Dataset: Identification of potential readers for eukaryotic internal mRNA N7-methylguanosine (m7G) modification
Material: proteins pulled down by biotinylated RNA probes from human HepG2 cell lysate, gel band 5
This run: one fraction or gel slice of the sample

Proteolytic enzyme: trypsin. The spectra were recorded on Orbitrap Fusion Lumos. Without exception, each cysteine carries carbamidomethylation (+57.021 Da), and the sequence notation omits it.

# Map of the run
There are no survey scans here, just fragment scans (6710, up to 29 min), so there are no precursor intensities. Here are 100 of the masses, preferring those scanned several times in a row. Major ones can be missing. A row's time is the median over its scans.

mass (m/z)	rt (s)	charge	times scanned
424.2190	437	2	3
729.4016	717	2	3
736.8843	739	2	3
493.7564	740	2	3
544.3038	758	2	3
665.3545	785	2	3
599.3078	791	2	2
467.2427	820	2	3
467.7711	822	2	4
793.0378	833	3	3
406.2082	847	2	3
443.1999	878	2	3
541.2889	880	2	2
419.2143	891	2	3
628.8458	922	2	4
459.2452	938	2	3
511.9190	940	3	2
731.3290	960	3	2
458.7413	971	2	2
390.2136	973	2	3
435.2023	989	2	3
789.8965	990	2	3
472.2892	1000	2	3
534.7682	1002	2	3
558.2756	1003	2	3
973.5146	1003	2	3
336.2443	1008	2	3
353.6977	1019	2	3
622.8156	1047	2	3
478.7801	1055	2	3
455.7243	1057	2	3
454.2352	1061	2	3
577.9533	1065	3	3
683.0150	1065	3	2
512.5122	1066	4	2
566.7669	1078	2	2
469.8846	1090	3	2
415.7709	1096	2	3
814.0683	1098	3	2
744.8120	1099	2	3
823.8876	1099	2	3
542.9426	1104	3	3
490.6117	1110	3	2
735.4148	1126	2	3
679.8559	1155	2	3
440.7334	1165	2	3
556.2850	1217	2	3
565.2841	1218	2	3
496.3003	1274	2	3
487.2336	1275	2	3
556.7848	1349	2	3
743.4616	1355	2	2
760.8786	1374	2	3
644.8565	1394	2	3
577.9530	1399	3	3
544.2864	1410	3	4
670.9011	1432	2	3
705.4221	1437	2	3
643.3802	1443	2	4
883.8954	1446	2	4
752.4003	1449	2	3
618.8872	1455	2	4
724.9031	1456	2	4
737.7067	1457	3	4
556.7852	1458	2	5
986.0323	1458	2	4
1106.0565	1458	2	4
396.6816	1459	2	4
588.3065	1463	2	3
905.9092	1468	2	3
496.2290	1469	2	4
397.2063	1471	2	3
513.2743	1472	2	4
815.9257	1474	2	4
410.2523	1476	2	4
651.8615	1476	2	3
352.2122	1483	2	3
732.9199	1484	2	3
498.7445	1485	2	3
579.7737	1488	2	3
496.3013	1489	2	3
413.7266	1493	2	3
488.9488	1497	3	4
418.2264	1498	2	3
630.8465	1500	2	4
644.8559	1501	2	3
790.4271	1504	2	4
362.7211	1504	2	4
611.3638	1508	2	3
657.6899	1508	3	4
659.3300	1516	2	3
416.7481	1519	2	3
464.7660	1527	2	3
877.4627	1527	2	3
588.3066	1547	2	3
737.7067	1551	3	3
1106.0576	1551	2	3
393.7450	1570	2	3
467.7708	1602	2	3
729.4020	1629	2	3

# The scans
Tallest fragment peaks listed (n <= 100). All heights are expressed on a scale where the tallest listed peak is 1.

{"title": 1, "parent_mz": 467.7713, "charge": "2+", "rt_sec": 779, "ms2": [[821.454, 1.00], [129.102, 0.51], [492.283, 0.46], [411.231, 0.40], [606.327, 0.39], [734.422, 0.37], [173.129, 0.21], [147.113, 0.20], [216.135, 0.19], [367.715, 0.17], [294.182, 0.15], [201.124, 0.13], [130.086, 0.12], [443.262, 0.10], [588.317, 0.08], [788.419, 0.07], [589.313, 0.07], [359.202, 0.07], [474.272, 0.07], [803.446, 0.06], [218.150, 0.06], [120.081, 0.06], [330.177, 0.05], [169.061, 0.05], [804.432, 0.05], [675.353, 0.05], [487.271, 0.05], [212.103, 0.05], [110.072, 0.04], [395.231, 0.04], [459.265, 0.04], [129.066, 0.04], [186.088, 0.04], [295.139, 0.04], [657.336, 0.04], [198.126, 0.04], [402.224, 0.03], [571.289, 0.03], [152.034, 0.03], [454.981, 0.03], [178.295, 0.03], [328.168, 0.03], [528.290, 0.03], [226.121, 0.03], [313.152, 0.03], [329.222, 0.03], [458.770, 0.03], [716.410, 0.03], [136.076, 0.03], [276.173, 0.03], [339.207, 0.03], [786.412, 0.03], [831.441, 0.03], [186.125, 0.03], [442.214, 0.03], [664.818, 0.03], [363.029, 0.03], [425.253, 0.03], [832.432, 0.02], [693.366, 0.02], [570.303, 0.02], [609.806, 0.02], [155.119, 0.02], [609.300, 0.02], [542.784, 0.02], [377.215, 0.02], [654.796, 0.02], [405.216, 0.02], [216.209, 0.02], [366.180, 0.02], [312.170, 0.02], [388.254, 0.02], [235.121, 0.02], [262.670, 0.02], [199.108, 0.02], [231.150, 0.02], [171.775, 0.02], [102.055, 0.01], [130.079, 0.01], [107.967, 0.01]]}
Peaks accounted for:
120.081: immonium F
129.102: y1-18
130.086: y1-17
147.113: y1
173.129: a2
198.126: internal SK-18
199.108: internal PT
201.124: b2
212.103: internal NP
216.135: internal SK
276.173: y2-18
294.182: y2
295.139: internal NPT-18
312.170: internal SKN-18
313.152: internal NPT
329.222: b3
330.177: internal SKN
359.202: y6-17^2+
367.715: y6^2+
377.215: y3-18
395.231: y3
402.224: y7-18^2+
411.231: y7^2+
425.253: b4-18
443.262: b4
458.770: prec-18^2+
459.265: prec-17^2+
474.272: y4-18
492.283: y4
588.317: y5-18
606.327: y5
716.410: y6-18
734.422: y6
803.446: y7-18
804.432: y7-17
821.454: y7
Top candidate: ISKNPTFK
Conf.: almost certain, 99%
Other contenders: -
Protein: Cell growth-regulating nucleolar protein (LYAR, Q9NX58)

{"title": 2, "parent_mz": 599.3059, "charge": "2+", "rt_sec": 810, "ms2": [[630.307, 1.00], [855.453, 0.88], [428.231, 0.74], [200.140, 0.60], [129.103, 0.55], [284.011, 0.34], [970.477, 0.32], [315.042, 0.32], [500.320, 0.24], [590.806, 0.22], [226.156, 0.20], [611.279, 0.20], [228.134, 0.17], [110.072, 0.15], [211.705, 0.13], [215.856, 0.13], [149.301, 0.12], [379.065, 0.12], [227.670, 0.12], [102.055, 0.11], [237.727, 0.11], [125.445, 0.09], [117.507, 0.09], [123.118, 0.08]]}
Peaks accounted for:
200.140: a2
226.156: internal PK
228.134: b2
428.231: y7^2+
630.307: y5
855.453: y7
970.477: y8
Top candidate: NIDPKPCTPR
Conf.: highly likely, 90%
Other contenders: -
Protein: DAZ-associated protein 1 (DAZAP1, Q96EP5)

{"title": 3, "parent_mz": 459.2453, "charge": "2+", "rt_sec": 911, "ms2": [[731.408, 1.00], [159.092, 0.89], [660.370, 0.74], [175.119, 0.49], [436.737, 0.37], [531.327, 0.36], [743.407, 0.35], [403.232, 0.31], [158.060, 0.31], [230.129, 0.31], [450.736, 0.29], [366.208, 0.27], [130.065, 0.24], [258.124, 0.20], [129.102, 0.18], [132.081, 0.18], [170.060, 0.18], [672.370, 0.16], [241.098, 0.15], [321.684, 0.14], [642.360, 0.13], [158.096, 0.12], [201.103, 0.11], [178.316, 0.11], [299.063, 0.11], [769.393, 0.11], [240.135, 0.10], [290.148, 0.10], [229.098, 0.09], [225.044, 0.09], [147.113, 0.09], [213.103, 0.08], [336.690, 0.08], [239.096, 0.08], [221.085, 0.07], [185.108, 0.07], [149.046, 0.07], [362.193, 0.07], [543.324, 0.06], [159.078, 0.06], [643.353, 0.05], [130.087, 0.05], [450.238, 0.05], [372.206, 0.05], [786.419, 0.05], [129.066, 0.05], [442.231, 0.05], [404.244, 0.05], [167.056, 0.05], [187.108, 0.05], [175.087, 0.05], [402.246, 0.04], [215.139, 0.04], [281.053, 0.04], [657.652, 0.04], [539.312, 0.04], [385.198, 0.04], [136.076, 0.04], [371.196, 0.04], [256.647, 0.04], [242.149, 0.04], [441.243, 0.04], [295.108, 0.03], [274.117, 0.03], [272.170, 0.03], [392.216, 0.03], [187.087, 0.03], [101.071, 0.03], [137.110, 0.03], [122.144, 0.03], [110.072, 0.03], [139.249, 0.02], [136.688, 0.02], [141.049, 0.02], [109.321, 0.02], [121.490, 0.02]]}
Peaks accounted for:
159.092: immonium W
175.119: y1
230.129: a2
258.124: b2
290.148: y2
321.684: y5-18^2+
366.208: y6^2+
403.232: y3
450.238: prec-18^2+
450.736: prec-17^2+
531.327: y4
642.360: y5-18
660.370: y5
731.408: y6
Top candidate: WAEKLDR
Conf.: almost certain, 99%
Other contenders: -
Protein: Prolyl 4-hydroxylase subunit alpha-1 (P4HA1, P13674)

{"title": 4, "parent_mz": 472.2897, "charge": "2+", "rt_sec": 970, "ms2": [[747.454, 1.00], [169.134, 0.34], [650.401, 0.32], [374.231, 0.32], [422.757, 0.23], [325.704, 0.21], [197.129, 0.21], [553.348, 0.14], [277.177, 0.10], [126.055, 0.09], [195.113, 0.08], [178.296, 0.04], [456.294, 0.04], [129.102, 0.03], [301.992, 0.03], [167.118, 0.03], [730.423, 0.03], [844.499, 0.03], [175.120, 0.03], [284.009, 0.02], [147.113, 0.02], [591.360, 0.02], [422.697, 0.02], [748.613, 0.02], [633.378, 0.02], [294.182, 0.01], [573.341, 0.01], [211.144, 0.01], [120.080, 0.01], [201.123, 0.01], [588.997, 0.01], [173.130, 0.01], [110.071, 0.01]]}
Peaks accounted for:
167.118: internal PP-28
169.134: a2
175.120: y1
195.113: internal PP
197.129: b2
211.144: internal PI
277.177: y5^2+
294.182: b3
325.704: y6^2+
374.231: y7^2+
422.757: y8^2+
456.294: y4
553.348: y5
573.341: internal PPPPIA
633.378: y6-17
650.401: y6
730.423: y7-17
747.454: y7
844.499: y8
Top candidate: VPPPPPIAR
Conf.: almost certain, 99%
Other contenders: -
Protein: Heterogeneous nuclear ribonucleoproteins C1/C2 (HNRNPC, P07910)

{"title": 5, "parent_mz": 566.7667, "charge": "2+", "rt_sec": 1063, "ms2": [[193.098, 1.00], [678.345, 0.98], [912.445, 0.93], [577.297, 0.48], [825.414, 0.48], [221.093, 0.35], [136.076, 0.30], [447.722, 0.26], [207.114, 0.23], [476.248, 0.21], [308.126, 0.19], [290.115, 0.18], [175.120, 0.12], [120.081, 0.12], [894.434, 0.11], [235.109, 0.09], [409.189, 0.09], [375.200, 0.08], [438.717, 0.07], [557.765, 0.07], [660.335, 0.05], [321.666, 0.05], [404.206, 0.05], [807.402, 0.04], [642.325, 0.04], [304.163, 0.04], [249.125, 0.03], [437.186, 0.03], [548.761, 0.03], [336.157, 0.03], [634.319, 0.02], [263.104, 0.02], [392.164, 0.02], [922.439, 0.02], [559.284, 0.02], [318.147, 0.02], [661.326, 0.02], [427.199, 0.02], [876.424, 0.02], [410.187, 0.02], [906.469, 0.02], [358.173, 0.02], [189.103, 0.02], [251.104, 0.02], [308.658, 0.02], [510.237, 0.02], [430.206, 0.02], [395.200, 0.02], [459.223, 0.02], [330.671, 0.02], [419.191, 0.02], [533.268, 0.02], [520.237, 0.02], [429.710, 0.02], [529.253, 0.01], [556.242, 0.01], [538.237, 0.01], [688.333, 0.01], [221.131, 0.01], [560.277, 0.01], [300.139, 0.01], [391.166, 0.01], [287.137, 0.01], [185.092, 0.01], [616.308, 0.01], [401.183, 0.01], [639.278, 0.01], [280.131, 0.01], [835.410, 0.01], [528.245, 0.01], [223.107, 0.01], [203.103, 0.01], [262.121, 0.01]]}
Peaks accounted for:
120.081: immonium F
136.076: immonium Y
175.120: y1
185.092: internal TT-18
193.098: a2
203.103: internal TT
207.114: internal SF-28
221.093: b2
221.131: internal FT-28
223.107: internal YS-28
235.109: internal SF
249.125: internal FT
251.104: internal YS
280.131: a3
287.137: y2-17
290.115: b3-18
304.163: y2
308.126: b3
318.147: internal SFT-18
330.671: y6-18^2+
336.157: internal SFT
358.173: y3-17
375.200: y3
404.206: y7-18^2+
437.186: b4-18
447.722: y8-18^2+
459.223: y4-17
476.248: y4
528.245: a5
529.253: y9-18^2+
538.237: b5-18
556.242: b5
557.765: prec-18^2+
559.284: y5-18
577.297: y5
639.278: b6-18
660.335: y6-18
678.345: y6
807.402: y7-18
825.414: y7
894.434: y8-18
912.445: y8
Top candidate: GYSFTTTAER
Conf.: almost certain, 99%
Other contenders: -
Protein: Actin, cytoplasmic 2 (ACTG1, P63261) (or a close relative)

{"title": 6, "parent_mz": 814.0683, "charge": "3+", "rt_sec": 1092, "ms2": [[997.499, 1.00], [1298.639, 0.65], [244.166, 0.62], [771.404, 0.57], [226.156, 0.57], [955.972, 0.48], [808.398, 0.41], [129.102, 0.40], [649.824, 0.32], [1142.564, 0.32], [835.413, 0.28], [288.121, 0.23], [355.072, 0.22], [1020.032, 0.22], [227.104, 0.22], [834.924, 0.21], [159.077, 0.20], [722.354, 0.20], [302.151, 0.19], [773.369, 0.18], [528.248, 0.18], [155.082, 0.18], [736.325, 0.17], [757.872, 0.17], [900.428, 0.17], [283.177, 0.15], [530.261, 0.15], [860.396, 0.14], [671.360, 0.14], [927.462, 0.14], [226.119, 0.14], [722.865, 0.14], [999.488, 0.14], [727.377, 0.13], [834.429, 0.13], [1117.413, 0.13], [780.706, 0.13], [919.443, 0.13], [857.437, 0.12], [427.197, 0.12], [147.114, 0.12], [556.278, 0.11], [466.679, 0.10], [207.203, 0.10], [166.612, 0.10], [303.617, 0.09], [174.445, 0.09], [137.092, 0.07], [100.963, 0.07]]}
Peaks accounted for:
129.102: y1-18
147.114: y1
155.082: internal GP
159.077: b2
226.156: y2-18
227.104: internal PE
244.166: y2
283.177: internal GPK
288.121: b3
302.151: internal PGF
427.197: internal PTNN
528.248: internal PGFPE
530.261: b5
556.278: y5-17
649.824: y12^2+
722.354: b14^2+
771.404: y7
773.369: b7
808.398: prec-17^3+
834.429: y16^2+
834.924: y16^2+ isotope
835.413: b16^2+
860.396: b8
927.462: y17^2+
955.972: y18^2+
997.499: y9
1020.032: y19^2+
1142.564: b11
1298.639: y12
Top candidate: TGENKGWSGPKPGFPEPTNNTPK
Conf.: almost certain, 99%
Other contenders: -
Protein: Double-stranded RNA-binding protein Staufen homolog 2 (STAU2, Q9NUL3)

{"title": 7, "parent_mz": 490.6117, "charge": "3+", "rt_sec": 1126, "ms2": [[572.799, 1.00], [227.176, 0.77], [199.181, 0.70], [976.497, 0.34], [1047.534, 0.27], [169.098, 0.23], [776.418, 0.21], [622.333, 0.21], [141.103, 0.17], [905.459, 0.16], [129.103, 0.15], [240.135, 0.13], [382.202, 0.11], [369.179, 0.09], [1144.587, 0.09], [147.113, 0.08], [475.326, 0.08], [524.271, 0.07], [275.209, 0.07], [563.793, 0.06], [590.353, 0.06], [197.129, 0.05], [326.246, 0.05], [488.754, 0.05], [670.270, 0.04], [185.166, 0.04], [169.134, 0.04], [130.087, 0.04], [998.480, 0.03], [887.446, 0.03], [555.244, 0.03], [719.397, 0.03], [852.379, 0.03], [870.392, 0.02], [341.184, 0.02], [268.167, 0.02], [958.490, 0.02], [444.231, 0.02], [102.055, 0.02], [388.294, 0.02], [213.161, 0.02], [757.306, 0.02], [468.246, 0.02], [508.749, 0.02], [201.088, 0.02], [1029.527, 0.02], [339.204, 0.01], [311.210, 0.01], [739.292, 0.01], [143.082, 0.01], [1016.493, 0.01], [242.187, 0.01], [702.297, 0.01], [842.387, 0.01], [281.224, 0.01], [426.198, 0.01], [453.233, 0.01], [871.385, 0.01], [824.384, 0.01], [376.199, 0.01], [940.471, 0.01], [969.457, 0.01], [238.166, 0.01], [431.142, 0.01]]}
Peaks accounted for:
102.055: immonium E
129.103: y1-18
130.087: y1-17
141.103: internal PA-28
143.082: internal AA
147.113: y1
169.098: internal PA
169.134: internal VP-28
185.166: internal LV-28
197.129: internal VP
199.181: a2
201.088: internal AE
213.161: internal LV
227.176: b2
238.166: y4^2+
240.135: internal PAA
242.187: internal LK
268.167: internal VPA
275.209: y2
326.246: b3
339.204: internal VPAA
369.179: internal PAAE
382.202: y11^3+
388.294: y3
426.198: internal PAAEG
431.142: internal EGED
444.231: y8-18^2+
453.233: y8^2+
475.326: y4
488.754: y9^2+
524.271: y10^2+
555.244: internal PAAEGE
563.793: y11-18^2+
572.799: y11^2+
590.353: y5
622.333: y12^2+
719.397: y6
776.418: y7
887.446: y8-18
905.459: y8
958.490: y9-18
976.497: y9
1029.527: y10-18
1047.534: y10
1144.587: y11
Top candidate: LLVPAAEGEDSLKK
Conf.: almost certain, 99%
Other contenders: -
Protein: KH domain-containing RNA-binding protein QKI (QKI, Q96PU8)

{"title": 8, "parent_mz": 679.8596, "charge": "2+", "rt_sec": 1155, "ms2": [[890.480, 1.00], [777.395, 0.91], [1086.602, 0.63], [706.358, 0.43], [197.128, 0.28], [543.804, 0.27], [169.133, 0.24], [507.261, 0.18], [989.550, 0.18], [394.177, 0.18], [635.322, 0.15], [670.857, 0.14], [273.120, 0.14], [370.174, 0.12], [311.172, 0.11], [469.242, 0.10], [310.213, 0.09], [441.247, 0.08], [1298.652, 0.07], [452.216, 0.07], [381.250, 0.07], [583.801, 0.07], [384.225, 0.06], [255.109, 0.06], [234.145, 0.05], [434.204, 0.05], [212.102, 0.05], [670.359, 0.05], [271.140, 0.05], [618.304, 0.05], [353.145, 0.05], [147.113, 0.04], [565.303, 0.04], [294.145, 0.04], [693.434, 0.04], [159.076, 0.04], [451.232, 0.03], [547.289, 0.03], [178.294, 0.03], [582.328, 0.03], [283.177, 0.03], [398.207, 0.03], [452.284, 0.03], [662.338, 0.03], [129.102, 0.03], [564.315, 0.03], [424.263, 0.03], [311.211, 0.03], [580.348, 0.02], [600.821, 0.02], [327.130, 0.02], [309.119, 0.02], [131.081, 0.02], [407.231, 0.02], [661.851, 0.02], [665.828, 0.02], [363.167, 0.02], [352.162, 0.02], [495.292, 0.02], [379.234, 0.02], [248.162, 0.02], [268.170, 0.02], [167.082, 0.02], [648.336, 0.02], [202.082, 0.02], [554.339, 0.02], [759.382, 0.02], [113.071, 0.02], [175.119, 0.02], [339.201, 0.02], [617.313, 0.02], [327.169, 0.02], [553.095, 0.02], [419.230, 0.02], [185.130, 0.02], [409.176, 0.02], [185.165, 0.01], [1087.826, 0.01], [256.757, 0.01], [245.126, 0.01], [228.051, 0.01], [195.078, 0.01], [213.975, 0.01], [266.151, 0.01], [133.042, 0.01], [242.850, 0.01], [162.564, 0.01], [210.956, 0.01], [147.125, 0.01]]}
Peaks accounted for:
129.102: y1-18
131.081: a2
133.042: immonium C(cam)
147.113: y1
159.076: b2
169.133: internal PV-28
185.130: internal IA
197.128: internal PV
202.082: internal SN
212.102: internal NP
234.145: y2
245.126: a3
255.109: b3-18
271.140: internal AAQ
273.120: b3
310.213: internal PVI
311.172: internal NPV
352.162: b4-18
353.145: b4-17
370.174: b4
381.250: internal PVIA
384.225: internal IAAQ
394.177: y3
398.207: internal SNPV
441.247: a5
451.232: b5-18
452.216: b5-17
469.242: b5
507.261: y4
543.804: y10^2+
564.315: b6-18
565.303: b6-17
580.348: internal PVIAAQ
582.328: b6
600.821: y11^2+
617.313: y5-18
635.322: y5
670.857: prec-18^2+
706.358: y6
759.382: y7-18
777.395: y7
890.480: y8
989.550: y9
1086.602: y10
Top candidate: ASNPVIAAQLCSK
Conf.: almost certain, 99%
Other contenders: -
Protein: Band 4.1-like protein 4B (EPB41L4B, Q9H329)

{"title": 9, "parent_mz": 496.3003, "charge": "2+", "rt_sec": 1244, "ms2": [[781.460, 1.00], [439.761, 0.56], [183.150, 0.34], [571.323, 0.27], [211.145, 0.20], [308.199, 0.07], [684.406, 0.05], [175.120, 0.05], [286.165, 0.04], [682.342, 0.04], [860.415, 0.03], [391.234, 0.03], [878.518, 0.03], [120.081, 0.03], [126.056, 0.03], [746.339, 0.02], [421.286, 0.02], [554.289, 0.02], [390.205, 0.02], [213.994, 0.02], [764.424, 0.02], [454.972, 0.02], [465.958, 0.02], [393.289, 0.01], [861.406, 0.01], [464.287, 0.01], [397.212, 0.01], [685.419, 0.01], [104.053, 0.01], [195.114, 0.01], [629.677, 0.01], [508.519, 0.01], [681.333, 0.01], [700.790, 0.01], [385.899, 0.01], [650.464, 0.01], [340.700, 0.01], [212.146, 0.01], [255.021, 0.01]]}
Peaks accounted for:
175.120: y1
183.150: a2
195.114: internal PP
211.145: b2
286.165: y5^2+
308.199: b3
391.234: y7^2+
393.289: a4
397.212: internal PAVE
421.286: b4
439.761: y8^2+
571.323: y5
684.406: y6
781.460: y7
878.518: y8
Top candidate: LPPLPAVER
Conf.: almost certain, 99%
Other contenders: -
Protein: Double-stranded RNA-binding protein Staufen homolog 1 (STAU1, O95793)

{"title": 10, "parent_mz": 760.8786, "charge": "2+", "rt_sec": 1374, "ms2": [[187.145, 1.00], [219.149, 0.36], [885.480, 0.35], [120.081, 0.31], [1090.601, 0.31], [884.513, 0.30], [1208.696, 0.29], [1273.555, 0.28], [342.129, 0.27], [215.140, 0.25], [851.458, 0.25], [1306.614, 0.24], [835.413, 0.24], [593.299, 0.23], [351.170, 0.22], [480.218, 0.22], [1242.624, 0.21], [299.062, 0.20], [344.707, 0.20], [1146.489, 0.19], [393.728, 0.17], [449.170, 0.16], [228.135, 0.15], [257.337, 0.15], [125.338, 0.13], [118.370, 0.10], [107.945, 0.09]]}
Peaks accounted for:
187.145: a2
215.140: b2
351.170: y3
480.218: y4
593.299: y5
835.413: y7
884.513: y8-64
1242.624: y11-64
1306.614: y11
Top candidate: TLNDELEIIEGM[+15.9949]K
Conf.: highly likely, 90%
Other contenders: -
Protein: 60 kDa heat shock protein, mitochondrial (HSPD1, P10809)

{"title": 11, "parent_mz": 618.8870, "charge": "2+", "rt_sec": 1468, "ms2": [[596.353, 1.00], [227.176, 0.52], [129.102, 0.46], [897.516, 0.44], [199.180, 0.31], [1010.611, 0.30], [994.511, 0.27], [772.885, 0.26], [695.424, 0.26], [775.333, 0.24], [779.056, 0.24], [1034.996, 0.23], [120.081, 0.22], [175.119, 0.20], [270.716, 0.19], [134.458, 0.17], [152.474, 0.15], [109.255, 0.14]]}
Peaks accounted for:
175.119: y1
199.180: a2
227.176: b2
596.353: y5
695.424: y6
897.516: y8
1010.611: y9
Top candidate: ILITTVPPNLR
Conf.: almost certain, 99%
Other contenders: -
Protein: Interleukin enhancer-binding factor 2 (ILF2, Q12905)

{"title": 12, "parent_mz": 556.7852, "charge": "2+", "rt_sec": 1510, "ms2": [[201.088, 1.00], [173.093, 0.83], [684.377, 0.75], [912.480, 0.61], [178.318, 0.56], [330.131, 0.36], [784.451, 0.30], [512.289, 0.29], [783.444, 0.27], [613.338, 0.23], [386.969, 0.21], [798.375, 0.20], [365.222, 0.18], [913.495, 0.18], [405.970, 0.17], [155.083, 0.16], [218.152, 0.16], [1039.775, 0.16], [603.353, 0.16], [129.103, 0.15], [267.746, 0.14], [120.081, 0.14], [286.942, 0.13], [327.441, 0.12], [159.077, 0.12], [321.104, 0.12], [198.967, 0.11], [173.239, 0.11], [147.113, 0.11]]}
Peaks accounted for:
120.081: immonium F
129.103: y1-18
147.113: y1
173.093: a2
201.088: b2
218.152: y2
330.131: b3
365.222: y3
512.289: y4
613.338: y5
684.377: y6
783.444: y7
912.480: y8
Top candidate: AEEVATFFAK
Conf.: almost certain, 99%
Other contenders: -
Protein: DNA topoisomerase 1 (TOP1, P11387)

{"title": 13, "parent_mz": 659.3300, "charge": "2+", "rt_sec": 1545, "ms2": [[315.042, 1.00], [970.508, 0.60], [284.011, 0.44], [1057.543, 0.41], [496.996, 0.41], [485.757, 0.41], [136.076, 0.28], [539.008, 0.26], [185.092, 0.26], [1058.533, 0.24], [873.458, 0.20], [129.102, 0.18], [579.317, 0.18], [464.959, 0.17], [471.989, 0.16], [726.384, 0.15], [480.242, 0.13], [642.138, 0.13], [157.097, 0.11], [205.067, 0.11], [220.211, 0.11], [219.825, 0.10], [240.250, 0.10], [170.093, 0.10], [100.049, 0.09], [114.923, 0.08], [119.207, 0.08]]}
Peaks accounted for:
129.102: y1-18
136.076: immonium Y
480.242: y4
485.757: y8^2+
579.317: y5
726.384: y6
873.458: y7
970.508: y8
1057.543: y9
Top candidate: YPSPFFVFGEK
Conf.: almost certain, 99%
Other contenders: -
Protein: ATP-dependent RNA helicase A (DHX9, Q08211)

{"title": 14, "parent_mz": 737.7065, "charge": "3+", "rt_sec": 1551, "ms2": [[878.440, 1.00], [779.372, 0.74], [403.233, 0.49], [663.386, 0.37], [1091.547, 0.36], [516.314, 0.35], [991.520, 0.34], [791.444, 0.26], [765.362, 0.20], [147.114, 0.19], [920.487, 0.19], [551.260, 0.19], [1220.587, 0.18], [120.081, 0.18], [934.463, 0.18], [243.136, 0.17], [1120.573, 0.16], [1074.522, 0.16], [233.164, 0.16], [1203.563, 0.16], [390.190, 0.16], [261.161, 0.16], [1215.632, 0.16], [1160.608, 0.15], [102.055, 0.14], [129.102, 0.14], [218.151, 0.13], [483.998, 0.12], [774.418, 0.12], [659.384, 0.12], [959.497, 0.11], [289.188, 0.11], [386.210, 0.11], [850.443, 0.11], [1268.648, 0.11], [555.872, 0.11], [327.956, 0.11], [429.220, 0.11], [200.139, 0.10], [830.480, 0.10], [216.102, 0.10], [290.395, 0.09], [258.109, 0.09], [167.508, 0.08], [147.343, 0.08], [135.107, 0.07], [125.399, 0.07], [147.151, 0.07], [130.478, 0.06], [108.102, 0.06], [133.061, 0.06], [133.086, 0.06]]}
Peaks accounted for:
102.055: immonium E
120.081: immonium F
129.102: y1-18
147.114: y1
200.139: y2-18
218.151: y2
233.164: internal FI-28
243.136: internal LE
258.109: internal EQ
261.161: internal FI
289.188: y3
390.190: b7^2+
403.233: y4
516.314: y5
551.260: b5
663.386: y6
774.418: y7-17
779.372: b7
791.444: y7
850.443: a8
878.440: b8
920.487: y8
991.520: b9
1074.522: y10-17
1091.547: y10
1120.573: b10
1203.563: y11-17
1220.587: y11
Top candidate: LGEHNIDVLEGNEQFINAAK
Conf.: almost certain, 99%
Other contenders: -
Protein: Trypsin (P00761, Sus scrofa), a common contaminant

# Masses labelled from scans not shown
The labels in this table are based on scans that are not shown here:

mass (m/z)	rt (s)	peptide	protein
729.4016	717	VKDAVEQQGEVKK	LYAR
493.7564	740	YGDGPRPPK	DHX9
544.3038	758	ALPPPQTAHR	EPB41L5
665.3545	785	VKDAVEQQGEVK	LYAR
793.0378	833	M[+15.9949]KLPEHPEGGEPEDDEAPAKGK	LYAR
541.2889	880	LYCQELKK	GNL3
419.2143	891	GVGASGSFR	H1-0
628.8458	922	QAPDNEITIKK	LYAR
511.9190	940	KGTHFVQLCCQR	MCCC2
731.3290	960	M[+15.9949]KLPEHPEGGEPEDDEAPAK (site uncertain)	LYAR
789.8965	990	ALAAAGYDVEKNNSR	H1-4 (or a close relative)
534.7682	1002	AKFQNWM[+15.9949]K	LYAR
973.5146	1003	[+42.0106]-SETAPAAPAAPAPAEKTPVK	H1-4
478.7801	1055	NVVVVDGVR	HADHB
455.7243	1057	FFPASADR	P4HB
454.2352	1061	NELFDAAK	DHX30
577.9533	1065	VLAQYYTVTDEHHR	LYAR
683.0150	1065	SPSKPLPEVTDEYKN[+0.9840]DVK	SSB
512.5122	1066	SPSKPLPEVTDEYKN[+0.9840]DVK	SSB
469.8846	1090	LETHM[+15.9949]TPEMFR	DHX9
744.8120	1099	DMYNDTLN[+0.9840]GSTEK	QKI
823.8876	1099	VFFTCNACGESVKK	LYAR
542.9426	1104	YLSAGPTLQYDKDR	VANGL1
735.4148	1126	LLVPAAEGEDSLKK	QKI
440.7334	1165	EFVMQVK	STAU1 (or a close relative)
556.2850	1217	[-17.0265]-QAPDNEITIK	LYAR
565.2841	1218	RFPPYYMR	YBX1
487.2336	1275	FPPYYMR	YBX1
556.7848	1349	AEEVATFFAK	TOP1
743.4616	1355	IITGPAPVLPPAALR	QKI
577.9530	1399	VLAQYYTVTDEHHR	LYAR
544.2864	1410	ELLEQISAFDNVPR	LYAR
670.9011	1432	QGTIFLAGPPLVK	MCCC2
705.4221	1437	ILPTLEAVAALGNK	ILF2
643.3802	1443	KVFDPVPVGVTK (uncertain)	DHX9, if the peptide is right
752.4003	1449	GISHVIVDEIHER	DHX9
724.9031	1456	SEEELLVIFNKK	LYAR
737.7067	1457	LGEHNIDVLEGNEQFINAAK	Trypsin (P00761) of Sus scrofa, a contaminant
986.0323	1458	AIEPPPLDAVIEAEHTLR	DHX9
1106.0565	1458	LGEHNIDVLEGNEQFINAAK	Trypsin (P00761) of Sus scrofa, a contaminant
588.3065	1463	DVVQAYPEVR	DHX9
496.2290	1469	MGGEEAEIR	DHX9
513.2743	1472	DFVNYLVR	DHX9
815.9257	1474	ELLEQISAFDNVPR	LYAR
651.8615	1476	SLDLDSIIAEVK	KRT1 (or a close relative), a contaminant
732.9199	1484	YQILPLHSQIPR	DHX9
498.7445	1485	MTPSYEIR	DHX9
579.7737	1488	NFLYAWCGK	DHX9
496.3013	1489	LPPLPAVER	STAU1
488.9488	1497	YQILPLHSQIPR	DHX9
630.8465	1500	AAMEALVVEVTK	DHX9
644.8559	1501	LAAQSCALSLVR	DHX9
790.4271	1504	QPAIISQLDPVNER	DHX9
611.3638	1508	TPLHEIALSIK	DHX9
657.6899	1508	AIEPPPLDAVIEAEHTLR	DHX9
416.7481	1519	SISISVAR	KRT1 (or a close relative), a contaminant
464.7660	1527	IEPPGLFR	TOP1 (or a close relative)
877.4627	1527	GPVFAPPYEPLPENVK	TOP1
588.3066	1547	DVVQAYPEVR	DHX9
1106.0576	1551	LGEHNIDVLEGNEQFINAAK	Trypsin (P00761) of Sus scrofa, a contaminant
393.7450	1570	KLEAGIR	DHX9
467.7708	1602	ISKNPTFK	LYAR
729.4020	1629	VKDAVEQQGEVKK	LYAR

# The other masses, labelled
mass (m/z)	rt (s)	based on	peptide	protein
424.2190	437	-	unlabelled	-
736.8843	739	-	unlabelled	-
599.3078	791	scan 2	NIDPKPCTPR	DAZAP1
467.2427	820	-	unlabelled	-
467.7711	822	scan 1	ISKNPTFK	LYAR
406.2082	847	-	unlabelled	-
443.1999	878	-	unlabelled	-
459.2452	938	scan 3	WAEKLDR	P4HA1
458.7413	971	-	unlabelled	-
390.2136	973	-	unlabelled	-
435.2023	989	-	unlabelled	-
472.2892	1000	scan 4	VPPPPPIAR	HNRNPC
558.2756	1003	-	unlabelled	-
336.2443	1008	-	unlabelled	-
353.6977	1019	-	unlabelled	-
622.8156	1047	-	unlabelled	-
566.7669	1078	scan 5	GYSFTTTAER	ACTG1 (or a close relative)
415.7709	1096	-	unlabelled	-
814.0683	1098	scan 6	TGENKGWSGPKPGFPEPTNNTPK	STAU2
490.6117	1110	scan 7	LLVPAAEGEDSLKK	QKI
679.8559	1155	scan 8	ASNPVIAAQLCSK	EPB41L4B
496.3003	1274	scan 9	LPPLPAVER	STAU1
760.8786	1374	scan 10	TLNDELEIIEGM[+15.9949]K	HSPD1
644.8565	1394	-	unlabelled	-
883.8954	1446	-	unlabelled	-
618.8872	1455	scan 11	ILITTVPPNLR	ILF2
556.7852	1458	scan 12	AEEVATFFAK	TOP1
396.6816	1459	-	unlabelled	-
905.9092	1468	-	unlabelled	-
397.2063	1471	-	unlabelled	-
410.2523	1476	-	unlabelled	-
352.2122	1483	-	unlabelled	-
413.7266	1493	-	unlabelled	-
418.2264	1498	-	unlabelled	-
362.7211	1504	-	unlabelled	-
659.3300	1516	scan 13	YPSPFFVFGEK	DHX9
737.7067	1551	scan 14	LGEHNIDVLEGNEQFINAAK	Trypsin (P00761) of Sus scrofa, a contaminant

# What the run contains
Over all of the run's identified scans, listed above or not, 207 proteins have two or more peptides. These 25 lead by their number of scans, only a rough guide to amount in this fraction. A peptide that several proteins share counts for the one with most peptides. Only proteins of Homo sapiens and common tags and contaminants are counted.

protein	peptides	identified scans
Cell growth-regulating nucleolar protein (LYAR, Q9NX58)	72	263
ATP-dependent RNA helicase A (DHX9, Q08211)	62	189
Histone H1.4 (H1-4, P10412)	31	141
Keratin, type II cytoskeletal 1 (KRT1, P04264), a common contaminant	44	117
DNA topoisomerase 1 (TOP1, P11387)	46	86
Trypsin (P00761, Sus scrofa), a common contaminant	12	86
Double-stranded RNA-binding protein Staufen homolog 1 (STAU1, O95793)	41	85
Lupus La protein (SSB, P05455)	38	85
Streptavidin (P22629, Streptomyces avidinii), a common contaminant	14	83
Lysine-rich nucleolar protein 1 (KNOP1, Q1ED39)	43	80
Double-stranded RNA-binding protein Staufen homolog 2 (STAU2, Q9NUL3)	34	77
Keratin, type I cytoskeletal 10 (KRT10, P13645), a common contaminant	32	58
Protein disulfide-isomerase (P4HB, P07237)	33	55
Keratin, type I cytoskeletal 9 (KRT9, P35527), a common contaminant	23	52
Interleukin enhancer-binding factor 2 (ILF2, Q12905)	24	51
60 kDa heat shock protein, mitochondrial (HSPD1, P10809)	31	49
Methylcrotonoyl-CoA carboxylase beta chain, mitochondrial (MCCC2, Q9HCC0)	27	49
KH domain-containing RNA-binding protein QKI (QKI, Q96PU8)	21	46
Actin, cytoplasmic 2 (ACTG1, P63261)	22	45
H/ACA ribonucleoprotein complex subunit DKC1 (DKC1, O60832)	27	44
Keratin, type I cytoskeletal 14 (KRT14, P02533), a common contaminant	25	42
Band 4.1-like protein 5 (EPB41L5, Q9HCM4)	24	41
Prolyl 4-hydroxylase subunit alpha-1 (P4HA1, P13674)	24	40
Insulin-like growth factor 2 mRNA-binding protein 1 (IGF2BP1, Q9NZI8)	24	40
Interferon-induced protein with tetratricopeptide repeats 5 (IFIT5, Q13325)	26	39